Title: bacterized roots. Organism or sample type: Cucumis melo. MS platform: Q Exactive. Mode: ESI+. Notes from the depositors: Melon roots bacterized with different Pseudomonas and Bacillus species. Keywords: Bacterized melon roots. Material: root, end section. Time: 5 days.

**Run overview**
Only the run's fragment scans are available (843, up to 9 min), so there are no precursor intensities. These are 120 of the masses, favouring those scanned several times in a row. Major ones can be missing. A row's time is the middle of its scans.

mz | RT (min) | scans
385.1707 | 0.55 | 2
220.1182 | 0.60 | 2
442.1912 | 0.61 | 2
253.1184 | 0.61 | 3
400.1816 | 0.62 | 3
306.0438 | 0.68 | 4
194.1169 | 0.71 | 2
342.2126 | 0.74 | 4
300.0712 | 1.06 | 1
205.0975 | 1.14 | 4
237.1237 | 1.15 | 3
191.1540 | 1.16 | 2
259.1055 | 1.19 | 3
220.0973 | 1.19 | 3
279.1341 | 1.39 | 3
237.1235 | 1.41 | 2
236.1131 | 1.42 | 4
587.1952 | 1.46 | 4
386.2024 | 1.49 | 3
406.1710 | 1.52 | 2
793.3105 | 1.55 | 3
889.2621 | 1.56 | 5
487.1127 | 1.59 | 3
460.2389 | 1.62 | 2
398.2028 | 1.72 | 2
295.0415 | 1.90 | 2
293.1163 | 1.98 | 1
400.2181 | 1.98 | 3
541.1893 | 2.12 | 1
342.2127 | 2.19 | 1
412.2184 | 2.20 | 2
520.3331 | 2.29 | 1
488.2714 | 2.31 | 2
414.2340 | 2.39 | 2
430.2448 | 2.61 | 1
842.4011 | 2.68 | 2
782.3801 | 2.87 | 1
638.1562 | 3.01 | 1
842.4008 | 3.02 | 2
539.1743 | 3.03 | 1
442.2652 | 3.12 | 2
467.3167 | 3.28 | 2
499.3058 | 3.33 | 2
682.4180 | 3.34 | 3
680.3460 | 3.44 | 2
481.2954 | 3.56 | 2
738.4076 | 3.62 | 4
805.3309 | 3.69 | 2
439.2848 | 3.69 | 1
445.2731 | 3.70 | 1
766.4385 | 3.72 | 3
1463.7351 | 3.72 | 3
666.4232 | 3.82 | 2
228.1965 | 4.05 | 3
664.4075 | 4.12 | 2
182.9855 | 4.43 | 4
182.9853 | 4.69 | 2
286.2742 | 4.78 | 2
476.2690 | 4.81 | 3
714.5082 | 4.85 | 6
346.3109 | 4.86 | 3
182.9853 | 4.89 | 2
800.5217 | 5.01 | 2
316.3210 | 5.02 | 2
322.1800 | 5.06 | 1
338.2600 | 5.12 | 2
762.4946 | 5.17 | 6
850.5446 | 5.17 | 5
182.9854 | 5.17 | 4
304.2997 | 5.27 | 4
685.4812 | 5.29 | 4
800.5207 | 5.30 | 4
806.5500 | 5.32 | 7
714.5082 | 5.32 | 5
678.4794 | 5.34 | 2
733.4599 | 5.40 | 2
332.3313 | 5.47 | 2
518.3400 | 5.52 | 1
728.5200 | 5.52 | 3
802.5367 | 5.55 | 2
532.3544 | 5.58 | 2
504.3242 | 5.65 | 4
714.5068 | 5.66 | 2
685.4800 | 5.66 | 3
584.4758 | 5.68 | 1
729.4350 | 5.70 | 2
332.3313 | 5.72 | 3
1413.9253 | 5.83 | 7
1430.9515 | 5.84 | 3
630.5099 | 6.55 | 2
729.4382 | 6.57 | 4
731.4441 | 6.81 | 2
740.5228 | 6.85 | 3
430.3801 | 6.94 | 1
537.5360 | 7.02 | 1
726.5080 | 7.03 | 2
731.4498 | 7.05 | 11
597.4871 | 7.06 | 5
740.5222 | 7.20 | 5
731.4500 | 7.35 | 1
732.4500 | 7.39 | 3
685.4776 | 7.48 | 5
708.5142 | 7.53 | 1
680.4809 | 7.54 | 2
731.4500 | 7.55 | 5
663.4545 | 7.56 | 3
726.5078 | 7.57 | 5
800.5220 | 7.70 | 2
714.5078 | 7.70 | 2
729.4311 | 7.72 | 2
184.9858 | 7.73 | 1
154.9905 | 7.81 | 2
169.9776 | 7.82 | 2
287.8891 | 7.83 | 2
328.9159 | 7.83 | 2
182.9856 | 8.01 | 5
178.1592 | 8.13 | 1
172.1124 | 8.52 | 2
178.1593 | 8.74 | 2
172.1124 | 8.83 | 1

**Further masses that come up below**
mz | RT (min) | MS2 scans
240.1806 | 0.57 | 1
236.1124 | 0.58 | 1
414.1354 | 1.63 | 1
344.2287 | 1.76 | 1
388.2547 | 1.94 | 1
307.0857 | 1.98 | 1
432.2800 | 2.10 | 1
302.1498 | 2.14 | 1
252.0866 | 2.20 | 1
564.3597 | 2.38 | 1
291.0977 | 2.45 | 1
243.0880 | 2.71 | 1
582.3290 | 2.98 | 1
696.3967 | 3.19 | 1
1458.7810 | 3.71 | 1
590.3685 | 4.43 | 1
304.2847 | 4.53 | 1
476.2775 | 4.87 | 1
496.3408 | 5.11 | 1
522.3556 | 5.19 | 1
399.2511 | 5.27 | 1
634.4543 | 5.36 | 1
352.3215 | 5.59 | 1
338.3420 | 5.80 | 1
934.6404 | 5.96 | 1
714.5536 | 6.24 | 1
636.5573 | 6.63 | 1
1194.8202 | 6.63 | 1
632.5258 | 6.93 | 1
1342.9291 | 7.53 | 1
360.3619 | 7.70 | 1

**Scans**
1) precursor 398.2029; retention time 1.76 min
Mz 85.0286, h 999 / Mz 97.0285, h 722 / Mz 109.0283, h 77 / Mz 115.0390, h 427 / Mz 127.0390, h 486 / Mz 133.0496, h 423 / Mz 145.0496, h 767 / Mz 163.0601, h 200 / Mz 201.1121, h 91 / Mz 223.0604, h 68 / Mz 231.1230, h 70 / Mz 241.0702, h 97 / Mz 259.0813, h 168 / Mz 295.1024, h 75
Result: [M+NH4]+ of C16H28O10; a weak lead is C=C(C)CCOC1OC(COC2OCC(O)C(O)C2O)C(O)C(O)C1O or something close to it. Estimated probability 0.52. Class: Fatty Acyls.
Candidates for C16H28O10 [M+NH4]+, with the chance of each:
- 0.08 C=C(C)CCOC1OC(COC2OCC(O)C(O)C2O)C(O)C(O)C1O
- 0.05 C=C(C)CCOC1OC(COC2OC(CO)C(O)C2O)C(O)C(O)C1O
- 0.05 CCC=CCOC1OC(COC2OCC(O)C(O)C2O)C(O)C(O)C1O
- 0.82 something else
Annotated peaks:
- 295.1024 C11H19O9+
- 231.1230 C11H19O5+
- 201.1121 C10H17O4+
- 163.0601 C6H11O5+
- 145.0496 C6H9O4+
- 133.0496 C5H9O4+
- 127.0390 C6H7O3+
- 115.0390 C5H7O3+
- 109.0283 C6H5O2+
- 97.0285 C5H5O2+
- 85.0286 C4H5O2+

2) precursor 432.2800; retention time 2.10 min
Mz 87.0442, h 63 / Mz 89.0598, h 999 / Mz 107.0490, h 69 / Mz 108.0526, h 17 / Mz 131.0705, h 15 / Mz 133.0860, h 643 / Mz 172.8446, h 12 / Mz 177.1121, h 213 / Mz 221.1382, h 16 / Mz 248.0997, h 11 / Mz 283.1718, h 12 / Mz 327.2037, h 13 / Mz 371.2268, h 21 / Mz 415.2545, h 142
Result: Likely Nonaethylene glycol, OCCOCCOCCOCCOCCOCCOCCOCCOCCO (C18H38O10, [M+NH4]+). Estimated probability 0.88. Class: Organooxygen compounds.
Candidates for C18H38O10 [M+NH4]+, with the chance of each:
- 0.88 Nonaethylene glycol, OCCOCCOCCOCCOCCOCCOCCOCCOCCO
- 0.12 something else
Annotated peaks:
- 415.2545 C18H39O10+ (loss of NH3)
- 177.1121 C8H17O4+
- 133.0860 C6H13O3+
- 107.0490 C7H7O+
- 89.0598 C4H9O2+
- 87.0442 C4H7O2+

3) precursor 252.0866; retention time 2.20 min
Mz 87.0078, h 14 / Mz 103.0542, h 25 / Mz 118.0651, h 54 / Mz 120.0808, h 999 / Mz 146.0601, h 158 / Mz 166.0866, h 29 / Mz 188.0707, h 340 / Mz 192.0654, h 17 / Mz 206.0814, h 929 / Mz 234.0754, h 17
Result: Likely n-carboxyacetyl-d-phenylalanine, O=C(O)CC(=O)NC(Cc1ccccc1)C(=O)O (C12H13NO5, [M+H]+). Estimated probability 0.75. Class: Carboxylic acids and derivatives.
Candidates for C12H13NO5 [M+H]+, with the chance of each:
- 0.75 n-carboxyacetyl-d-phenylalanine, O=C(O)CC(=O)NC(Cc1ccccc1)C(=O)O
- 0.25 something else
Annotated peaks:
- 206.0814 C11H12NO3+ (loss of CH2O2)
- 188.0707 C11H10NO2+ (loss of CH2O2 + H2O)
- 146.0601 C9H8NO+
- 120.0808 C8H10N+ phenylalanine immonium
- 118.0651 C8H8N+

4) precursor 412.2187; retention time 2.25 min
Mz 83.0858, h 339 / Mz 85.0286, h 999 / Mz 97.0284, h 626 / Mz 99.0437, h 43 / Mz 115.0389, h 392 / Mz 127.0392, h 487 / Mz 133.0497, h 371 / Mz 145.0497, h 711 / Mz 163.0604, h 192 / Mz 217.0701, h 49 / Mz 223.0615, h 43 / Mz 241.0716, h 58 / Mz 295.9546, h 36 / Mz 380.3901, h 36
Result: [M+NH4]+ of C17H30O10; probably 3-Hexenylvicianoside, CCC=CCCOC1OC(COC2OCC(O)C(O)C2O)C(O)C(O)C1O or a near isomer. Estimated probability 0.74. Class: Fatty Acyls.
Candidates for C17H30O10 [M+NH4]+, with the chance of each:
- 0.40 3-Hexenylvicianoside, CCC=CCCOC1OC(COC2OCC(O)C(O)C2O)C(O)C(O)C1O
- 0.09 CCC=CCCOC1OC(COC2OC(CO)C(O)C2O)C(O)C(O)C1O
- 0.04 CCC=CCCOC1OC(COC2OCC(O)(CO)C2O)C(O)C(O)C1O
- 0.47 something else
Annotated peaks:
- 217.0701 C9H13O6+
- 163.0604 C6H11O5+
- 145.0497 C6H9O4+
- 133.0497 C5H9O4+
- 127.0392 C6H7O3+
- 115.0389 C5H7O3+
- 99.0437 C5H7O2+
- 97.0284 C5H5O2+
- 85.0286 C4H5O2+
- 83.0858 C6H11+

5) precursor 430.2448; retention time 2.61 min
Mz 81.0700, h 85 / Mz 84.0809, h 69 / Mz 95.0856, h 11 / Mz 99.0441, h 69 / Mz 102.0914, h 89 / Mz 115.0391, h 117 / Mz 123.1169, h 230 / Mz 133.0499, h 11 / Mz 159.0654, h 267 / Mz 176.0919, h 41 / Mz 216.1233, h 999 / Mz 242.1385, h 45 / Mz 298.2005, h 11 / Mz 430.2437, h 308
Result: Likely COC(=O)CCC(=O)OCCN1C(C)(C)CC(OC(=O)CCC(=O)OC)CC1(C)C (C21H35NO8, [M+H]+). Estimated probability 0.78. Class: Carboxylic acids and derivatives.
Candidates for C21H35NO8 [M+H]+, with the chance of each:
- 0.78 COC(=O)CCC(=O)OCCN1C(C)(C)CC(OC(=O)CCC(=O)OC)CC1(C)C
- 0.22 something else
Annotated peaks:
- 430.2437 precursor
- 242.1385 C12H20NO4+
- 216.1233 C10H18NO4+
- 176.0919 C7H14NO4+
- 159.0654 C7H11O4+
- 123.1169 C9H15+
- 115.0391 C5H7O3+
- 102.0914 C5H12NO+
- 99.0441 C5H7O2+
- 84.0809 C5H10N+ tetrahydropyridinium (piperidine type)
- 81.0700 C6H9+

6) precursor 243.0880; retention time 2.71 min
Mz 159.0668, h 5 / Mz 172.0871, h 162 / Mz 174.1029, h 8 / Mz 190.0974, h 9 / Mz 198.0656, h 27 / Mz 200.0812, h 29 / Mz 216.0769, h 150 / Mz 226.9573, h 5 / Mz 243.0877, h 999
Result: Level 2: lumichrome | C12H10N4O2 | [M+H]+ | Cc1cc2nc3nc(O)nc(O)c3nc2cc1C. Compound class: Pteridines and derivatives.
Annotated peaks:
- 243.0877 precursor
- 216.0769 C11H10N3O2+ (loss of HCN)
- 200.0812 C11H10N3O+ (loss of HNCO)
- 198.0656 C11H8N3O+ (loss of CH3NO)
- 172.0871 C10H10N3+ (loss of C2HNO2)

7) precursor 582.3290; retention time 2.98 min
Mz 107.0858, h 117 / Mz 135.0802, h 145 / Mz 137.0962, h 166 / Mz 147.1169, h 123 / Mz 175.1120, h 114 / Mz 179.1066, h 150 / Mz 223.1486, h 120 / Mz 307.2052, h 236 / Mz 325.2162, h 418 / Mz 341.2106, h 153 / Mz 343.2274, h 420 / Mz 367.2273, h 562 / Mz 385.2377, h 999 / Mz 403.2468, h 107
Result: [M+NH4]+ of C30H44O10; a weak lead is CC(=O)C1C(O)CC2(C)C3CC=C4C(CC(OC5OC(CO)C(O)C(O)C5O)C(=O)C4(C)C)C3(C)C(=O)CC12C or something close to it. Estimated probability 0.51. Class: Steroids and steroid derivatives.
Candidates for C30H44O10 [M+NH4]+, with the chance of each:
- 0.39 CC(=O)C1C(O)CC2(C)C3CC=C4C(CC(OC5OC(CO)C(O)C(O)C5O)C(=O)C4(C)C)C3(C)C(=O)CC12C
- 0.61 something else
Annotated peaks:
- 403.2468 C24H35O5+
- 385.2377 C24H33O4+
- 343.2274 C22H31O3+
- 341.2106 C22H29O3+
- 325.2162 C22H29O2+
- 307.2052 C22H27O+
- 223.1486 C17H19+
- 179.1066 C11H15O2+
- 175.1120 C12H15O+
- 147.1169 C11H15+
- 137.0962 C9H13O+
- 135.0802 C9H11O+
- 107.0858 C8H11+

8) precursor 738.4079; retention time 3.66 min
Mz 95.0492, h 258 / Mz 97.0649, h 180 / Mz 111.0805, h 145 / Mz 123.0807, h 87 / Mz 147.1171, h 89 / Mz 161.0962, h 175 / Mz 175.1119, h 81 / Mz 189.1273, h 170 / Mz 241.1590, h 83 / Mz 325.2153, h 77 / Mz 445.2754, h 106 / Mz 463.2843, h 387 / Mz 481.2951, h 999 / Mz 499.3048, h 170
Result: Neutral formula C38H56O13 ([M+NH4]+); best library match Cucurbitacin B 2-O-beta-D-glucoside, SMILES CC(=O)OC(C)(C)C=CC(=O)C(C)(O)C1C(O)CC2(C)C3CC=C4C(CC(OC5OC(CO)C(O)C(O)C5O)C(=O)C4(C)C)C3(C)C(=O)CC12C. Isomers are not excluded. Class: Lipids and lipid-like molecules / Steroids and steroid derivatives.
Annotated peaks:
- 481.2951 C30H41O5+
- 325.2153 C22H29O2+
- 241.1590 C17H21O+
- 189.1273 C13H17O+
- 175.1119 C12H15O+
- 161.0962 C11H13O+
- 147.1171 C11H15+
- 123.0807 C8H11O+
- 111.0805 C7H11O+
- 97.0649 C6H9O+
- 95.0492 C6H7O+

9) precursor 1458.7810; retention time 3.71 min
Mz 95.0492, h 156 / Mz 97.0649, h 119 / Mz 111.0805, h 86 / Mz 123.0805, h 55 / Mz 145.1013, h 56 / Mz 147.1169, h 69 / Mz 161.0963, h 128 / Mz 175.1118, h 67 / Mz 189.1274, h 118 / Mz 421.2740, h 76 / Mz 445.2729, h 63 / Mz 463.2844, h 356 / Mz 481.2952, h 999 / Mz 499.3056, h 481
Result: [2M+NH4]+ of C38H56O13; a weak lead is Cucurbitacin B 2-O-beta-D-glucoside, CC(=O)OC(C)(C)C=CC(=O)C(C)(O)C1C(O)CC2(C)C3CC=C4C(CC(OC5OC(CO)C(O)C(O)C5O)C(=O)C4(C)C)C3(C)C(=O)CC12C or something close to it. Another ion of the same compound would help confirm this. Estimated probability 0.69.
Annotated peaks:
- 499.3056 C30H43O6+
- 481.2952 C30H41O5+
- 463.2844 C30H39O4+
- 445.2729 C30H37O3+
- 421.2740 C28H37O3+
- 189.1274 C13H17O+
- 175.1118 C12H15O+
- 161.0963 C11H13O+
- 147.1169 C11H15+
- 145.1013 C11H13+
- 123.0805 C8H11O+
- 111.0805 C7H11O+
- 97.0649 C6H9O+
- 95.0492 C6H7O+

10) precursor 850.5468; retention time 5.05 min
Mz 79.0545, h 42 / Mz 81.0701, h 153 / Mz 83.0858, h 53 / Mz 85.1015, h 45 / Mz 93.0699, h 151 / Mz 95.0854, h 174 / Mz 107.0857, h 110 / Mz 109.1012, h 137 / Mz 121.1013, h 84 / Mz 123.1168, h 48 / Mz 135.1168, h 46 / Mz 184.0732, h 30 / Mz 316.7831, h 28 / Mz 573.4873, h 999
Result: Fragments are those of a phosphatidylinositol. Mass fits PI 34:3, C43H77O13P, as [M+NH4]+.
Annotated peaks:
- 573.4873 C37H65O4+
- 135.1168 C10H15+
- 123.1168 C9H15+
- 121.1013 C9H13+
- 109.1012 C8H13+
- 107.0857 C8H11+
- 95.0854 C7H11+
- 93.0699 C7H9+
- 85.1015 C6H13+
- 83.0858 C6H11+
- 81.0701 C6H9+
- 79.0545 C6H7+

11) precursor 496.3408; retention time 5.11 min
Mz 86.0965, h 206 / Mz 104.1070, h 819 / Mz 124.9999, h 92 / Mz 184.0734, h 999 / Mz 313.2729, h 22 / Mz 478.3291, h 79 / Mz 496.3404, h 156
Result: LPC 16:0, C24H50NO7P, [M+H]+; lysophosphatidylcholine by its class-specific fragments. The spectrum gives chain length, not branching or attachment site.
Annotated peaks:
- 496.3404 precursor
- 478.3291 C24H49NO6P+ (loss of H2O)
- 184.0734 C5H15NO4P+
- 124.9999 C2H6O4P+
- 104.1070 C5H14NO+
- 86.0965 C5H12N+

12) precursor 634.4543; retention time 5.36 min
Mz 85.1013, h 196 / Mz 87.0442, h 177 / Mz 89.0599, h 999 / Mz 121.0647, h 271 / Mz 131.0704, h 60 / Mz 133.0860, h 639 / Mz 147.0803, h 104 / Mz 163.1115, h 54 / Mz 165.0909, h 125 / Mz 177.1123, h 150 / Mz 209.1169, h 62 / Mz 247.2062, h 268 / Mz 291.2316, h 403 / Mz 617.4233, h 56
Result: Level 3: C33H60O10 | [M+NH4]+ | Nonoxynol-9 or isomer | CCCCCCCCCc1ccc(OCCOCCOCCOCCOCCOCCOCCOCCOCCO)cc1.
Annotated peaks:
- 291.2316 C19H31O2+
- 247.2062 C17H27O+
- 209.1169 C12H17O3+
- 177.1123 C8H17O4+
- 165.0909 C10H13O2+
- 163.1115 C11H15O+
- 147.0803 C10H11O+
- 133.0860 C6H13O3+
- 131.0704 C6H11O3+
- 121.0647 C8H9O+
- 89.0599 C4H9O2+
- 87.0442 C4H7O2+
- 85.1013 C6H13+

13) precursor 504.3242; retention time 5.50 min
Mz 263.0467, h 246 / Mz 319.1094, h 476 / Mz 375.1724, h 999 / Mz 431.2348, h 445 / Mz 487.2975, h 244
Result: [M+NH4]+ of C29H43O4P; best candidate, uncertain: CC(C)(C)c1cc2c(c(C(C)(C)C)c1)OP(=O)(O)Oc1c(cc(C(C)(C)C)cc1C(C)(C)C)C2. Estimated probability 0.63.
Candidates for C29H43O4P [M+NH4]+, with the chance of each:
- 0.63 CC(C)(C)c1cc2c(c(C(C)(C)C)c1)OP(=O)(O)Oc1c(cc(C(C)(C)C)cc1C(C)(C)C)C2
- 0.37 something else
Annotated peaks:
- 487.2975 C29H44O4P+ (loss of NH3)
- 431.2348 C25H36O4P+ (loss of C4H11N)
- 375.1724 C21H28O4P+
- 319.1094 C17H20O4P+
- 263.0467 C13H12O4P+

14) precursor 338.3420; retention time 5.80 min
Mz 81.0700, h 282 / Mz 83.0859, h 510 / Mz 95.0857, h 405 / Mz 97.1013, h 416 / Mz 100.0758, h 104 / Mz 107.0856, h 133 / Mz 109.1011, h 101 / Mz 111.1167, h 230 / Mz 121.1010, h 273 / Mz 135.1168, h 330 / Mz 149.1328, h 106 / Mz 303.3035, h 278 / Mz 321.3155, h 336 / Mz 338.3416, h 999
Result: A weak lead: FA 22:1 amide, C22H43NO, [M+H]+. Estimated probability 0.54.
Annotated peaks:
- 338.3416 precursor
- 321.3155 C22H41O+ (loss of NH3)
- 303.3035 C22H39+ (loss of H2O + NH3)
- 149.1328 C11H17+
- 135.1168 C10H15+
- 121.1010 C9H13+
- 111.1167 C8H15+
- 109.1011 C8H13+
- 107.0856 C8H11+
- 100.0758 C5H10NO+
- 97.1013 C7H13+
- 95.0857 C7H11+
- 83.0859 C6H11+
- 81.0700 C6H9+

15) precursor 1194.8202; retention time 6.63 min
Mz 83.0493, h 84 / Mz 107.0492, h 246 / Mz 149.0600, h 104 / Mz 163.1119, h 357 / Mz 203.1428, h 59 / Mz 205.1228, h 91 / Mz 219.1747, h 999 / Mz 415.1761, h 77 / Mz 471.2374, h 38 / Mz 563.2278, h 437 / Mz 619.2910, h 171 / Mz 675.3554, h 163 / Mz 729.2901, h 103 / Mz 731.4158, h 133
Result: Likely Antioxidant 1010, CC(C)(C)c1cc(CCC(=O)OCC(COC(=O)CCc2cc(C(C)(C)C)c(O)c(C(C)(C)C)c2)(COC(=O)CCc2cc(C(C)(C)C)c(O)c(C(C)(C)C)c2)COC(=O)CCc2cc(C(C)(C)C)c(O)c(C(C)(C)C)c2)cc(C(C)(C)C)c1O (C73H108O12, [M+NH4]+). Estimated probability 0.85.
Candidates for C73H108O12 [M+NH4]+, with the chance of each:
- 0.85 Antioxidant 1010, CC(C)(C)c1cc(CCC(=O)OCC(COC(=O)CCc2cc(C(C)(C)C)c(O)c(C(C)(C)C)c2)(COC(=O)CCc2cc(C(C)(C)C)c(O)c(C(C)(C)C)c2)COC(=O)CCc2cc(C(C)(C)C)c(O)c(C(C)(C)C)c2)cc(C(C)(C)C)c1O
- 0.15 something else
Annotated peaks:
- 731.4158 C44H59O9+
- 729.2901 C41H45O12+
- 415.1761 C23H27O7+
- 219.1747 C15H23O+
- 205.1228 C13H17O2+
- 203.1428 C14H19O+
- 163.1119 C11H15O+
- 149.0600 C9H9O2+
- 107.0492 C7H7O+ hydroxybenzyl
- 83.0493 C5H7O+

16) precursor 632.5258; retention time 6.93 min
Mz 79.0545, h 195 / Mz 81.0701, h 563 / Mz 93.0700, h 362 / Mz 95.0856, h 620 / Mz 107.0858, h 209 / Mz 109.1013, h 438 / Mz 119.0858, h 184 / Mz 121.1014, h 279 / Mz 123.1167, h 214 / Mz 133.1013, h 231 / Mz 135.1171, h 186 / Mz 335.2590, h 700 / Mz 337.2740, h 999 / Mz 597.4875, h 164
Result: [M+NH4]+ of DG 18:2_18:3, C39H66O5 (rule-based lipid annotation).
Annotated peaks:
- 597.4875 C39H65O4+ (loss of H2O + NH3)
- 337.2740 C21H37O3+
- 335.2590 C21H35O3+
- 135.1171 C10H15+
- 133.1013 C10H13+
- 123.1167 C9H15+
- 121.1014 C9H13+
- 119.0858 C9H11+
- 109.1013 C8H13+
- 107.0858 C8H11+
- 95.0856 C7H11+
- 93.0700 C7H9+
- 81.0701 C6H9+
- 79.0545 C6H7+

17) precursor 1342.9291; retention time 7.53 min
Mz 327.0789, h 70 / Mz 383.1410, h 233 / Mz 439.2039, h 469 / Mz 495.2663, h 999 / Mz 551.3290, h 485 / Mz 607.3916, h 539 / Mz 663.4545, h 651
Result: [2M+NH4]+ of C42H63O4P; best candidate, uncertain: Tris(2,4-di-tert-butylphenyl)phosphate, CC(C)(C)c1ccc(OP(=O)(Oc2ccc(C(C)(C)C)cc2C(C)(C)C)Oc2ccc(C(C)(C)C)cc2C(C)(C)C)c(C(C)(C)C)c1. Another ion of the same compound would help confirm this. Estimated probability 0.63.
Annotated peaks:
- 495.2663 C30H40O4P+
- 439.2039 C26H32O4P+
- 383.1410 C22H24O4P+
- 327.0789 C18H16O4P+

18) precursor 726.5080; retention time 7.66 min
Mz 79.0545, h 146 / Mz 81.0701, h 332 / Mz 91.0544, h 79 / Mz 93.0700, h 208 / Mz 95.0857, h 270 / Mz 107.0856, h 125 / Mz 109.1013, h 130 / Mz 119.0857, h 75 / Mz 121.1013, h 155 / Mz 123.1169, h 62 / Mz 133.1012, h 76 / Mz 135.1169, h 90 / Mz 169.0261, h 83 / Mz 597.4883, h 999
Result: [M+NH4]+ of C40H69O8P; a weak lead is CCC=CCC=CCC=CCCCCCCCC(=O)OC(COC(=O)CCCCCCCC=CCC=CCCCCC)COP(=O)(O)OC or something close to it. Estimated probability 0.66.
Annotated peaks:
- 169.0261 C4H10O5P+
- 135.1169 C10H15+
- 133.1012 C10H13+
- 123.1169 C9H15+
- 121.1013 C9H13+
- 119.0857 C9H11+
- 109.1013 C8H13+
- 107.0856 C8H11+
- 95.0857 C7H11+
- 93.0700 C7H9+
- 91.0544 C7H7+
- 81.0701 C6H9+
- 79.0545 C6H7+

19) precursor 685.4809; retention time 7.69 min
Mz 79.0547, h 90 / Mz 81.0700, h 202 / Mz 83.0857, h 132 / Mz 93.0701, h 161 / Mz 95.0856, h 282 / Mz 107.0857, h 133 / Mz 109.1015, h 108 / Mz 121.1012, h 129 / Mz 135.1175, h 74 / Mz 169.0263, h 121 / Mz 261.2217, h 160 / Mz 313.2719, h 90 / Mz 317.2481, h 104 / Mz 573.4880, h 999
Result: [M+H]+ of C38H69O8P; a weak lead is CCC=CCC=CCC=CCCCCCCCC(=O)OC(COC(=O)CCCCCCCCCCCCCCC)COP(=O)(O)OC or something close to it. Estimated probability 0.56. Class: Glycerophospholipids.
Annotated peaks:
- 573.4880 C37H65O4+
- 317.2481 C21H33O2+
- 261.2217 C18H29O+
- 169.0263 C4H10O5P+
- 135.1175 C10H15+
- 121.1012 C9H13+
- 109.1015 C8H13+
- 107.0857 C8H11+
- 95.0856 C7H11+
- 93.0701 C7H9+
- 83.0857 C6H11+
- 81.0700 C6H9+
- 79.0547 C6H7+

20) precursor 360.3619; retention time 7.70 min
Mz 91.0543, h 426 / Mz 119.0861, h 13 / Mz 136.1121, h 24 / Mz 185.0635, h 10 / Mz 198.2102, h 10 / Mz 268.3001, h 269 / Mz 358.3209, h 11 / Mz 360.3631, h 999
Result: [M]+ of C25H46N: Cetalkonium, CCCCCCCCCCCCCCCC[N+](C)(C)Cc1ccccc1, or an isomer much like it. Estimated probability 0.94. Class: Benzene and substituted derivatives.
Annotated peaks:
- 360.3631 precursor
- 268.3001 C18H38N+ (loss of C7H8)
- 136.1121 C9H14N+
- 91.0543 C7H7+

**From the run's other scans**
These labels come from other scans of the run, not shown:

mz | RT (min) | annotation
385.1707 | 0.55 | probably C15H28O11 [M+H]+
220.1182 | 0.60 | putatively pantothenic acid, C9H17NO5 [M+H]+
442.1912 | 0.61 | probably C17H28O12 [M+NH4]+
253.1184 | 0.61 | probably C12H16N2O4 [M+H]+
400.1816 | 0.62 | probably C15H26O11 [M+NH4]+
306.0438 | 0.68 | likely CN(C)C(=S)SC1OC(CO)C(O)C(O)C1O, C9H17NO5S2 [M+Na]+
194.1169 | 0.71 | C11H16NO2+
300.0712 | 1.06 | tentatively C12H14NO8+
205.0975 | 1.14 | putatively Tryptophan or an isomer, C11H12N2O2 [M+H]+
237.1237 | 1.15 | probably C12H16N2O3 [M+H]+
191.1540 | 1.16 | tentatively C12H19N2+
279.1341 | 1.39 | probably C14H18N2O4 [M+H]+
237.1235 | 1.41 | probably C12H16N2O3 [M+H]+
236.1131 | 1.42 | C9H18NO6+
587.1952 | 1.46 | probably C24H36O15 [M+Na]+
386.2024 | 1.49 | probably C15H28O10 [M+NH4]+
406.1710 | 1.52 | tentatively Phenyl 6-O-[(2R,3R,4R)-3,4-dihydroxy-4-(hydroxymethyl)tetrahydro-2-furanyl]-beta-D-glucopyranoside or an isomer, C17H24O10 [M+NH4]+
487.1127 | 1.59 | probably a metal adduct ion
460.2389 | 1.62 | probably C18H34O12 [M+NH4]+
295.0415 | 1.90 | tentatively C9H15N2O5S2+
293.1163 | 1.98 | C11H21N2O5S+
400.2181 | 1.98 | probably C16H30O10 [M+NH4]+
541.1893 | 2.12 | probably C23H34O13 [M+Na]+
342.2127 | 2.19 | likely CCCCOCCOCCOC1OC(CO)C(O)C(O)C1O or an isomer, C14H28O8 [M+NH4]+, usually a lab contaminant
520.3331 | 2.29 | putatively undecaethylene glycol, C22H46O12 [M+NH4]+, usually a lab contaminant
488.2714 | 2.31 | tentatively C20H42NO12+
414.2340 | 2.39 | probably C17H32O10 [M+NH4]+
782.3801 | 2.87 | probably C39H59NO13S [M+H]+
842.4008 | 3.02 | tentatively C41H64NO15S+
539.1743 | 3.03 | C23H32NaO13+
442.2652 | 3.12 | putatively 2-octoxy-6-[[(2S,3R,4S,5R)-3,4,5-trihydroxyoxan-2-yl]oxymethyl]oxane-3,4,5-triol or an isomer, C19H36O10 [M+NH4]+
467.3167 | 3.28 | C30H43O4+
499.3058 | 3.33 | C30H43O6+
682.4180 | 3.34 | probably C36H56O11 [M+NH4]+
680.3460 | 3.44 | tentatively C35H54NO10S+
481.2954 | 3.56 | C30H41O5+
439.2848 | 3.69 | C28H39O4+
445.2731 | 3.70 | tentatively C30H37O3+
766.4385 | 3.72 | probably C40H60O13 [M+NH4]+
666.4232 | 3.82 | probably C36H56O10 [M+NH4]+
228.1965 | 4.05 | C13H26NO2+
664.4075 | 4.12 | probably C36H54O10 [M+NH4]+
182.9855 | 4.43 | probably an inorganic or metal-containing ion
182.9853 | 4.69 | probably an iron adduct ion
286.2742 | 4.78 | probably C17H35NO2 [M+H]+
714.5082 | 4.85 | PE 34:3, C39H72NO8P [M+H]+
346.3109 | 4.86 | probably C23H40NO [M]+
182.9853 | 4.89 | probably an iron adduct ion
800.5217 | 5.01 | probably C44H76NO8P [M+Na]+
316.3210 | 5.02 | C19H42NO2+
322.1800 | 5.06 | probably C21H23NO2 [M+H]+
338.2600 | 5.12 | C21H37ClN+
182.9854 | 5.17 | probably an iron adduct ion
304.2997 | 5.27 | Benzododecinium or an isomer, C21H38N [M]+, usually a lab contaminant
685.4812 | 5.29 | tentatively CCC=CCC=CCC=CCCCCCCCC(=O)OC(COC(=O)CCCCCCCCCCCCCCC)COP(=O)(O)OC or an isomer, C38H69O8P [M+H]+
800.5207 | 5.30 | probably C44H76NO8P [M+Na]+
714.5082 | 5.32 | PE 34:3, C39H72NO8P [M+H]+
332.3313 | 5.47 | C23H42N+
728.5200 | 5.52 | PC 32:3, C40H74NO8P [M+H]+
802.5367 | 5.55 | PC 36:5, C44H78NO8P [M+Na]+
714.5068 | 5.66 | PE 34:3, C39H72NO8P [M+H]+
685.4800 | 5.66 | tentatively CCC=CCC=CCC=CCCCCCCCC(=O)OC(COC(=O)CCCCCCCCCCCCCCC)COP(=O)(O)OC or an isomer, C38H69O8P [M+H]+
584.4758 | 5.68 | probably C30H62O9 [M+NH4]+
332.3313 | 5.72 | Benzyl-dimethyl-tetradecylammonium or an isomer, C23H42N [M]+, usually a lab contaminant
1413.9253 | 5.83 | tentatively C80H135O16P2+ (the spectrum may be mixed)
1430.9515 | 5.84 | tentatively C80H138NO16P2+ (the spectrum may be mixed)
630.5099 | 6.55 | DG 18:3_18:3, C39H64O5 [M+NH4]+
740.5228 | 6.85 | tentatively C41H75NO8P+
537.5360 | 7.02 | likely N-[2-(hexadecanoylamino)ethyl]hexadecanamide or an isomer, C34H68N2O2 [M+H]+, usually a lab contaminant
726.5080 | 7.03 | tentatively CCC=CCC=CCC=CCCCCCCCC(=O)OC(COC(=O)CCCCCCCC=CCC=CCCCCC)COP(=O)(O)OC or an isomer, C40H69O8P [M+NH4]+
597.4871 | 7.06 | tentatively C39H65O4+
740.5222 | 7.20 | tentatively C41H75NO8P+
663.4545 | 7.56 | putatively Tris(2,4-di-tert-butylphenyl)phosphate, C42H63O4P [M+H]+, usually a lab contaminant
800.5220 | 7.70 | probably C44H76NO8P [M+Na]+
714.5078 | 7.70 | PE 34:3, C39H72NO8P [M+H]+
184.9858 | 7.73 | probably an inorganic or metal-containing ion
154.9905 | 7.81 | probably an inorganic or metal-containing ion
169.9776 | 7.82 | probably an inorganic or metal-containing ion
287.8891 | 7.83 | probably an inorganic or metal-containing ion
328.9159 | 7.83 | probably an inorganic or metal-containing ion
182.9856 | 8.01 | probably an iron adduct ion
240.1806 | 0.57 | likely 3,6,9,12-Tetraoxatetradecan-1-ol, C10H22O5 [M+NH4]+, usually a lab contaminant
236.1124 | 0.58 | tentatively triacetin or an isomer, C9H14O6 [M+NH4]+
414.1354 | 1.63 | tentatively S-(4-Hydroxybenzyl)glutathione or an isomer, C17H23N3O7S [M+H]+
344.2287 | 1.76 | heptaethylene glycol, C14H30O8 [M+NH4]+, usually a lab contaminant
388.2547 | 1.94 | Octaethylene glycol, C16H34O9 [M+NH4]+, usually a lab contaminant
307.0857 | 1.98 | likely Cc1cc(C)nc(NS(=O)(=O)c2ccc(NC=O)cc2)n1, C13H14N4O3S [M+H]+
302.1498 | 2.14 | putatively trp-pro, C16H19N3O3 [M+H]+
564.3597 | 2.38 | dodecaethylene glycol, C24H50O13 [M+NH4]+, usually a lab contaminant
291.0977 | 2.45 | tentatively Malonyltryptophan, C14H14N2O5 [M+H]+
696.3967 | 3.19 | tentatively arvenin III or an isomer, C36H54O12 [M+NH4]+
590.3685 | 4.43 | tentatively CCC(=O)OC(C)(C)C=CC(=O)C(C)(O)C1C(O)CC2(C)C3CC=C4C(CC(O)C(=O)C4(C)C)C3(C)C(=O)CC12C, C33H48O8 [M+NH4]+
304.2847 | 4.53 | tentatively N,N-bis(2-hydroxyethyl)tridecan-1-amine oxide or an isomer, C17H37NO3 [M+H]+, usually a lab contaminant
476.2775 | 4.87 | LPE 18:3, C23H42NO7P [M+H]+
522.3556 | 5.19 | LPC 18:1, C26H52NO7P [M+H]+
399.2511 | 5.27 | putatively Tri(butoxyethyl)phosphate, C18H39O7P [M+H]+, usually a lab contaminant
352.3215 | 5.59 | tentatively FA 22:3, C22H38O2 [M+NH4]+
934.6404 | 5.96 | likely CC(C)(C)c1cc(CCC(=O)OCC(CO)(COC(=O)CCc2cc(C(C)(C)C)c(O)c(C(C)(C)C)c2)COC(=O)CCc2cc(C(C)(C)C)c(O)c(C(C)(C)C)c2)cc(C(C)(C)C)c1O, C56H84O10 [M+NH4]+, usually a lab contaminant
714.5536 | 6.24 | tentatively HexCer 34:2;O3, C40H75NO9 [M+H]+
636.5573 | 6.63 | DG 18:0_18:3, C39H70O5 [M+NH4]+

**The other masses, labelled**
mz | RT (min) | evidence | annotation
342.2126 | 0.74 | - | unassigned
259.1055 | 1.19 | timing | probably [M+Na]+ of the molecule that gives 237.1237 (C12H16N2O3)
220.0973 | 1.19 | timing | probably [M+H-NH3]+ of the molecule that gives 237.1237 (C12H16N2O3)
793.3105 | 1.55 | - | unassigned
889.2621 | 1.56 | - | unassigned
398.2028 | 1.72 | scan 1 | tentatively C=C(C)CCOC1OC(COC2OCC(O)C(O)C2O)C(O)C(O)C1O or an isomer, C16H28O10 [M+NH4]+
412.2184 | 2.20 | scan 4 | likely 3-Hexenylvicianoside or an isomer, C17H30O10 [M+NH4]+
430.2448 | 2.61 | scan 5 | likely COC(=O)CCC(=O)OCCN1C(C)(C)CC(OC(=O)CCC(=O)OC)CC1(C)C, C21H35NO8 [M+H]+, usually a lab contaminant
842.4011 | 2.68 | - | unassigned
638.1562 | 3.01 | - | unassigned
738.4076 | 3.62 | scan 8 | putatively Cucurbitacin B 2-O-beta-D-glucoside or an isomer, C38H56O13 [M+NH4]+
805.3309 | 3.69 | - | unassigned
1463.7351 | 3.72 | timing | probably [2M+Na]+ of the molecule that gives 1458.7810 (tentatively Cucurbitacin B 2-O-beta-D-glucoside or an isomer)
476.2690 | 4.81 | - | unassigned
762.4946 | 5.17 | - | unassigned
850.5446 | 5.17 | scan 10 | PI 34:3, C43H77O13P [M+NH4]+
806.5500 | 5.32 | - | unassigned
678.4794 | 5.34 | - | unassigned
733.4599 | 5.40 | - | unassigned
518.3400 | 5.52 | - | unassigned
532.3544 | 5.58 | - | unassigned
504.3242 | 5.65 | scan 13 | tentatively CC(C)(C)c1cc2c(c(C(C)(C)C)c1)OP(=O)(O)Oc1c(cc(C(C)(C)C)cc1C(C)(C)C)C2, C29H43O4P [M+NH4]+, usually a lab contaminant
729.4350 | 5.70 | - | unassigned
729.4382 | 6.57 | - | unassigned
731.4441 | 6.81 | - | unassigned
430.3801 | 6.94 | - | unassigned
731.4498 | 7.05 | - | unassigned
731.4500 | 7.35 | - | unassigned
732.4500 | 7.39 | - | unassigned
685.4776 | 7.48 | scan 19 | tentatively CCC=CCC=CCC=CCCCCCCCC(=O)OC(COC(=O)CCCCCCCCCCCCCCC)COP(=O)(O)OC or an isomer, C38H69O8P [M+H]+
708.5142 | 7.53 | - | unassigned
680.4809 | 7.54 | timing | probably [M+NH4]+ of the molecule that gives 663.4545 (putatively Tris(2,4-di-tert-butylphenyl)phosphate), usually a lab contaminant
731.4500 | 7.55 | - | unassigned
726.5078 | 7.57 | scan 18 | tentatively CCC=CCC=CCC=CCCCCCCCC(=O)OC(COC(=O)CCCCCCCC=CCC=CCCCCC)COP(=O)(O)OC or an isomer, C40H69O8P [M+NH4]+
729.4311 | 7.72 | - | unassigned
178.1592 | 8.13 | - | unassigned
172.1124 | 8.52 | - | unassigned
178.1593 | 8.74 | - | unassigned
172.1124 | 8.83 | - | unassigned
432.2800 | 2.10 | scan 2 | likely Nonaethylene glycol, C18H38O10 [M+NH4]+, usually a lab contaminant
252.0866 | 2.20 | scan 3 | likely n-carboxyacetyl-d-phenylalanine, C12H13NO5 [M+H]+
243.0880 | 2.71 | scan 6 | putatively lumichrome, C12H10N4O2 [M+H]+
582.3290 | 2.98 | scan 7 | tentatively CC(=O)C1C(O)CC2(C)C3CC=C4C(CC(OC5OC(CO)C(O)C(O)C5O)C(=O)C4(C)C)C3(C)C(=O)CC12C or an isomer, C30H44O10 [M+NH4]+
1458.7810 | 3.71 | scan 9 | tentatively Cucurbitacin B 2-O-beta-D-glucoside or an isomer, C38H56O13 [2M+NH4]+
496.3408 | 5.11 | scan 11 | LPC 16:0, C24H50NO7P [M+H]+
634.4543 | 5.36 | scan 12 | tentatively Nonoxynol-9 or an isomer, C33H60O10 [M+NH4]+, usually a lab contaminant
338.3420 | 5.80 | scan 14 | tentatively FA 22:1 amide, C22H43NO [M+H]+, usually a lab contaminant
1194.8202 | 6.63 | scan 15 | likely Antioxidant 1010, C73H108O12 [M+NH4]+, usually a lab contaminant
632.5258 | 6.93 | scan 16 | DG 18:2_18:3, C39H66O5 [M+NH4]+
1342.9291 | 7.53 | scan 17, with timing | probably [2M+NH4]+ of the molecule that gives 663.4545 (putatively Tris(2,4-di-tert-butylphenyl)phosphate), usually a lab contaminant
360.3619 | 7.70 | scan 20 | Cetalkonium or an isomer, C25H46N [M]+, usually a lab contaminant

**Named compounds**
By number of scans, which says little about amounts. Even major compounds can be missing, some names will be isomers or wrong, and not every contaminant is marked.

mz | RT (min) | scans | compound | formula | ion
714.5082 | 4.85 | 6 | PE 34:3 | C39H72NO8P | [M+H]+
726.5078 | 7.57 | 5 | tentatively CCC=CCC=CCC=CCCCCCCCC(=O)OC(COC(=O)CCCCCCCC=CCC=CCCCCC)COP(=O)(O)OC or an isomer | C40H69O8P | [M+NH4]+
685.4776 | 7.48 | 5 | tentatively CCC=CCC=CCC=CCCCCCCCC(=O)OC(COC(=O)CCCCCCCCCCCCCCC)COP(=O)(O)OC or an isomer | C38H69O8P | [M+H]+
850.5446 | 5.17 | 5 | PI 34:3 | C43H77O13P | [M+NH4]+
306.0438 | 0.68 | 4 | likely CN(C)C(=S)SC1OC(CO)C(O)C(O)C1O | C9H17NO5S2 | [M+Na]+
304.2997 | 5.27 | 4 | Benzododecinium or an isomer, usually a lab contaminant | C21H38N | [M]+
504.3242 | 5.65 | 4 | tentatively CC(C)(C)c1cc2c(c(C(C)(C)C)c1)OP(=O)(O)Oc1c(cc(C(C)(C)C)cc1C(C)(C)C)C2, usually a lab contaminant | C29H43O4P | [M+NH4]+
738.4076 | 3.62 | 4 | putatively Cucurbitacin B 2-O-beta-D-glucoside or an isomer | C38H56O13 | [M+NH4]+
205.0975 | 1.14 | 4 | putatively Tryptophan or an isomer | C11H12N2O2 | [M+H]+
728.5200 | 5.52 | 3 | PC 32:3 | C40H74NO8P | [M+H]+
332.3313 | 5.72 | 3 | Benzyl-dimethyl-tetradecylammonium or an isomer, usually a lab contaminant | C23H42N | [M]+
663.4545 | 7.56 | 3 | putatively Tris(2,4-di-tert-butylphenyl)phosphate, usually a lab contaminant | C42H63O4P | [M+H]+
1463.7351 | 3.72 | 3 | tentatively Cucurbitacin B 2-O-beta-D-glucoside or an isomer | C38H56O13 | probably [2M+Na]+
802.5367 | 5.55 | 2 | PC 36:5 | C44H78NO8P | [M+Na]+
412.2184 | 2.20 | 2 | likely 3-Hexenylvicianoside or an isomer | C17H30O10 | [M+NH4]+
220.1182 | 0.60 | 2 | putatively pantothenic acid | C9H17NO5 | [M+H]+
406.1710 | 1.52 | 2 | tentatively Phenyl 6-O-[(2R,3R,4R)-3,4-dihydroxy-4-(hydroxymethyl)tetrahydro-2-furanyl]-beta-D-glucopyranoside or an isomer | C17H24O10 | [M+NH4]+
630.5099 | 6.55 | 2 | DG 18:3_18:3 | C39H64O5 | [M+NH4]+
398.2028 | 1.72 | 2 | tentatively C=C(C)CCOC1OC(COC2OCC(O)C(O)C2O)C(O)C(O)C1O or an isomer | C16H28O10 | [M+NH4]+
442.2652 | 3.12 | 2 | putatively 2-octoxy-6-[[(2S,3R,4S,5R)-3,4,5-trihydroxyoxan-2-yl]oxymethyl]oxane-3,4,5-triol or an isomer | C19H36O10 | [M+NH4]+
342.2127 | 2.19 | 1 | likely CCCCOCCOCCOC1OC(CO)C(O)C(O)C1O or an isomer, usually a lab contaminant | C14H28O8 | [M+NH4]+
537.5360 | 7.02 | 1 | likely N-[2-(hexadecanoylamino)ethyl]hexadecanamide or an isomer, usually a lab contaminant | C34H68N2O2 | [M+H]+
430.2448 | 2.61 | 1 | likely COC(=O)CCC(=O)OCCN1C(C)(C)CC(OC(=O)CCC(=O)OC)CC1(C)C, usually a lab contaminant | C21H35NO8 | [M+H]+
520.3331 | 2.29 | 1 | putatively undecaethylene glycol, usually a lab contaminant | C22H46O12 | [M+NH4]+
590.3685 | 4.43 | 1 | tentatively CCC(=O)OC(C)(C)C=CC(=O)C(C)(O)C1C(O)CC2(C)C3CC=C4C(CC(O)C(=O)C4(C)C)C3(C)C(=O)CC12C | C33H48O8 | [M+NH4]+
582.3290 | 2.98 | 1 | tentatively CC(=O)C1C(O)CC2(C)C3CC=C4C(CC(OC5OC(CO)C(O)C(O)C5O)C(=O)C4(C)C)C3(C)C(=O)CC12C or an isomer | C30H44O10 | [M+NH4]+
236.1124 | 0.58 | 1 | tentatively triacetin or an isomer | C9H14O6 | [M+NH4]+
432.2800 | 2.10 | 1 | likely Nonaethylene glycol, usually a lab contaminant | C18H38O10 | [M+NH4]+
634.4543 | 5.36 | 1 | tentatively Nonoxynol-9 or an isomer, usually a lab contaminant | C33H60O10 | [M+NH4]+
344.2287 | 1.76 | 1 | heptaethylene glycol, usually a lab contaminant | C14H30O8 | [M+NH4]+
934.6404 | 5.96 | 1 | likely CC(C)(C)c1cc(CCC(=O)OCC(CO)(COC(=O)CCc2cc(C(C)(C)C)c(O)c(C(C)(C)C)c2)COC(=O)CCc2cc(C(C)(C)C)c(O)c(C(C)(C)C)c2)cc(C(C)(C)C)c1O, usually a lab contaminant | C56H84O10 | [M+NH4]+
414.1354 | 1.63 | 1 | tentatively S-(4-Hydroxybenzyl)glutathione or an isomer | C17H23N3O7S | [M+H]+
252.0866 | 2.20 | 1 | likely n-carboxyacetyl-d-phenylalanine | C12H13NO5 | [M+H]+
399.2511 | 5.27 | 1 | putatively Tri(butoxyethyl)phosphate, usually a lab contaminant | C18H39O7P | [M+H]+
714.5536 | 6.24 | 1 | tentatively HexCer 34:2;O3 | C40H75NO9 | [M+H]+
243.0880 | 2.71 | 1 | putatively lumichrome | C12H10N4O2 | [M+H]+
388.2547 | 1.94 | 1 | Octaethylene glycol, usually a lab contaminant | C16H34O9 | [M+NH4]+
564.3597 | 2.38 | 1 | dodecaethylene glycol, usually a lab contaminant | C24H50O13 | [M+NH4]+
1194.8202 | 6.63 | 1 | likely Antioxidant 1010, usually a lab contaminant | C73H108O12 | [M+NH4]+
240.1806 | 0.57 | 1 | likely 3,6,9,12-Tetraoxatetradecan-1-ol, usually a lab contaminant | C10H22O5 | [M+NH4]+
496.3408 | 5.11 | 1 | LPC 16:0 | C24H50NO7P | [M+H]+
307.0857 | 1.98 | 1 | likely Cc1cc(C)nc(NS(=O)(=O)c2ccc(NC=O)cc2)n1 | C13H14N4O3S | [M+H]+
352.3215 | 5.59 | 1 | tentatively FA 22:3 | C22H38O2 | [M+NH4]+
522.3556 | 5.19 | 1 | LPC 18:1 | C26H52NO7P | [M+H]+
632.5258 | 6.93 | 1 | DG 18:2_18:3 | C39H66O5 | [M+NH4]+
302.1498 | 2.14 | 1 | putatively trp-pro | C16H19N3O3 | [M+H]+
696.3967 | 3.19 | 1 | tentatively arvenin III or an isomer | C36H54O12 | [M+NH4]+
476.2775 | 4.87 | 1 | LPE 18:3 | C23H42NO7P | [M+H]+
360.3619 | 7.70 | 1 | Cetalkonium or an isomer, usually a lab contaminant | C25H46N | [M]+
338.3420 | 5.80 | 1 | tentatively FA 22:1 amide, usually a lab contaminant | C22H43NO | [M+H]+
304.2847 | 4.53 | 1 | tentatively N,N-bis(2-hydroxyethyl)tridecan-1-amine oxide or an isomer, usually a lab contaminant | C17H37NO3 | [M+H]+
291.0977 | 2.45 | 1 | tentatively Malonyltryptophan | C14H14N2O5 | [M+H]+
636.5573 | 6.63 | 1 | DG 18:0_18:3 | C39H70O5 | [M+NH4]+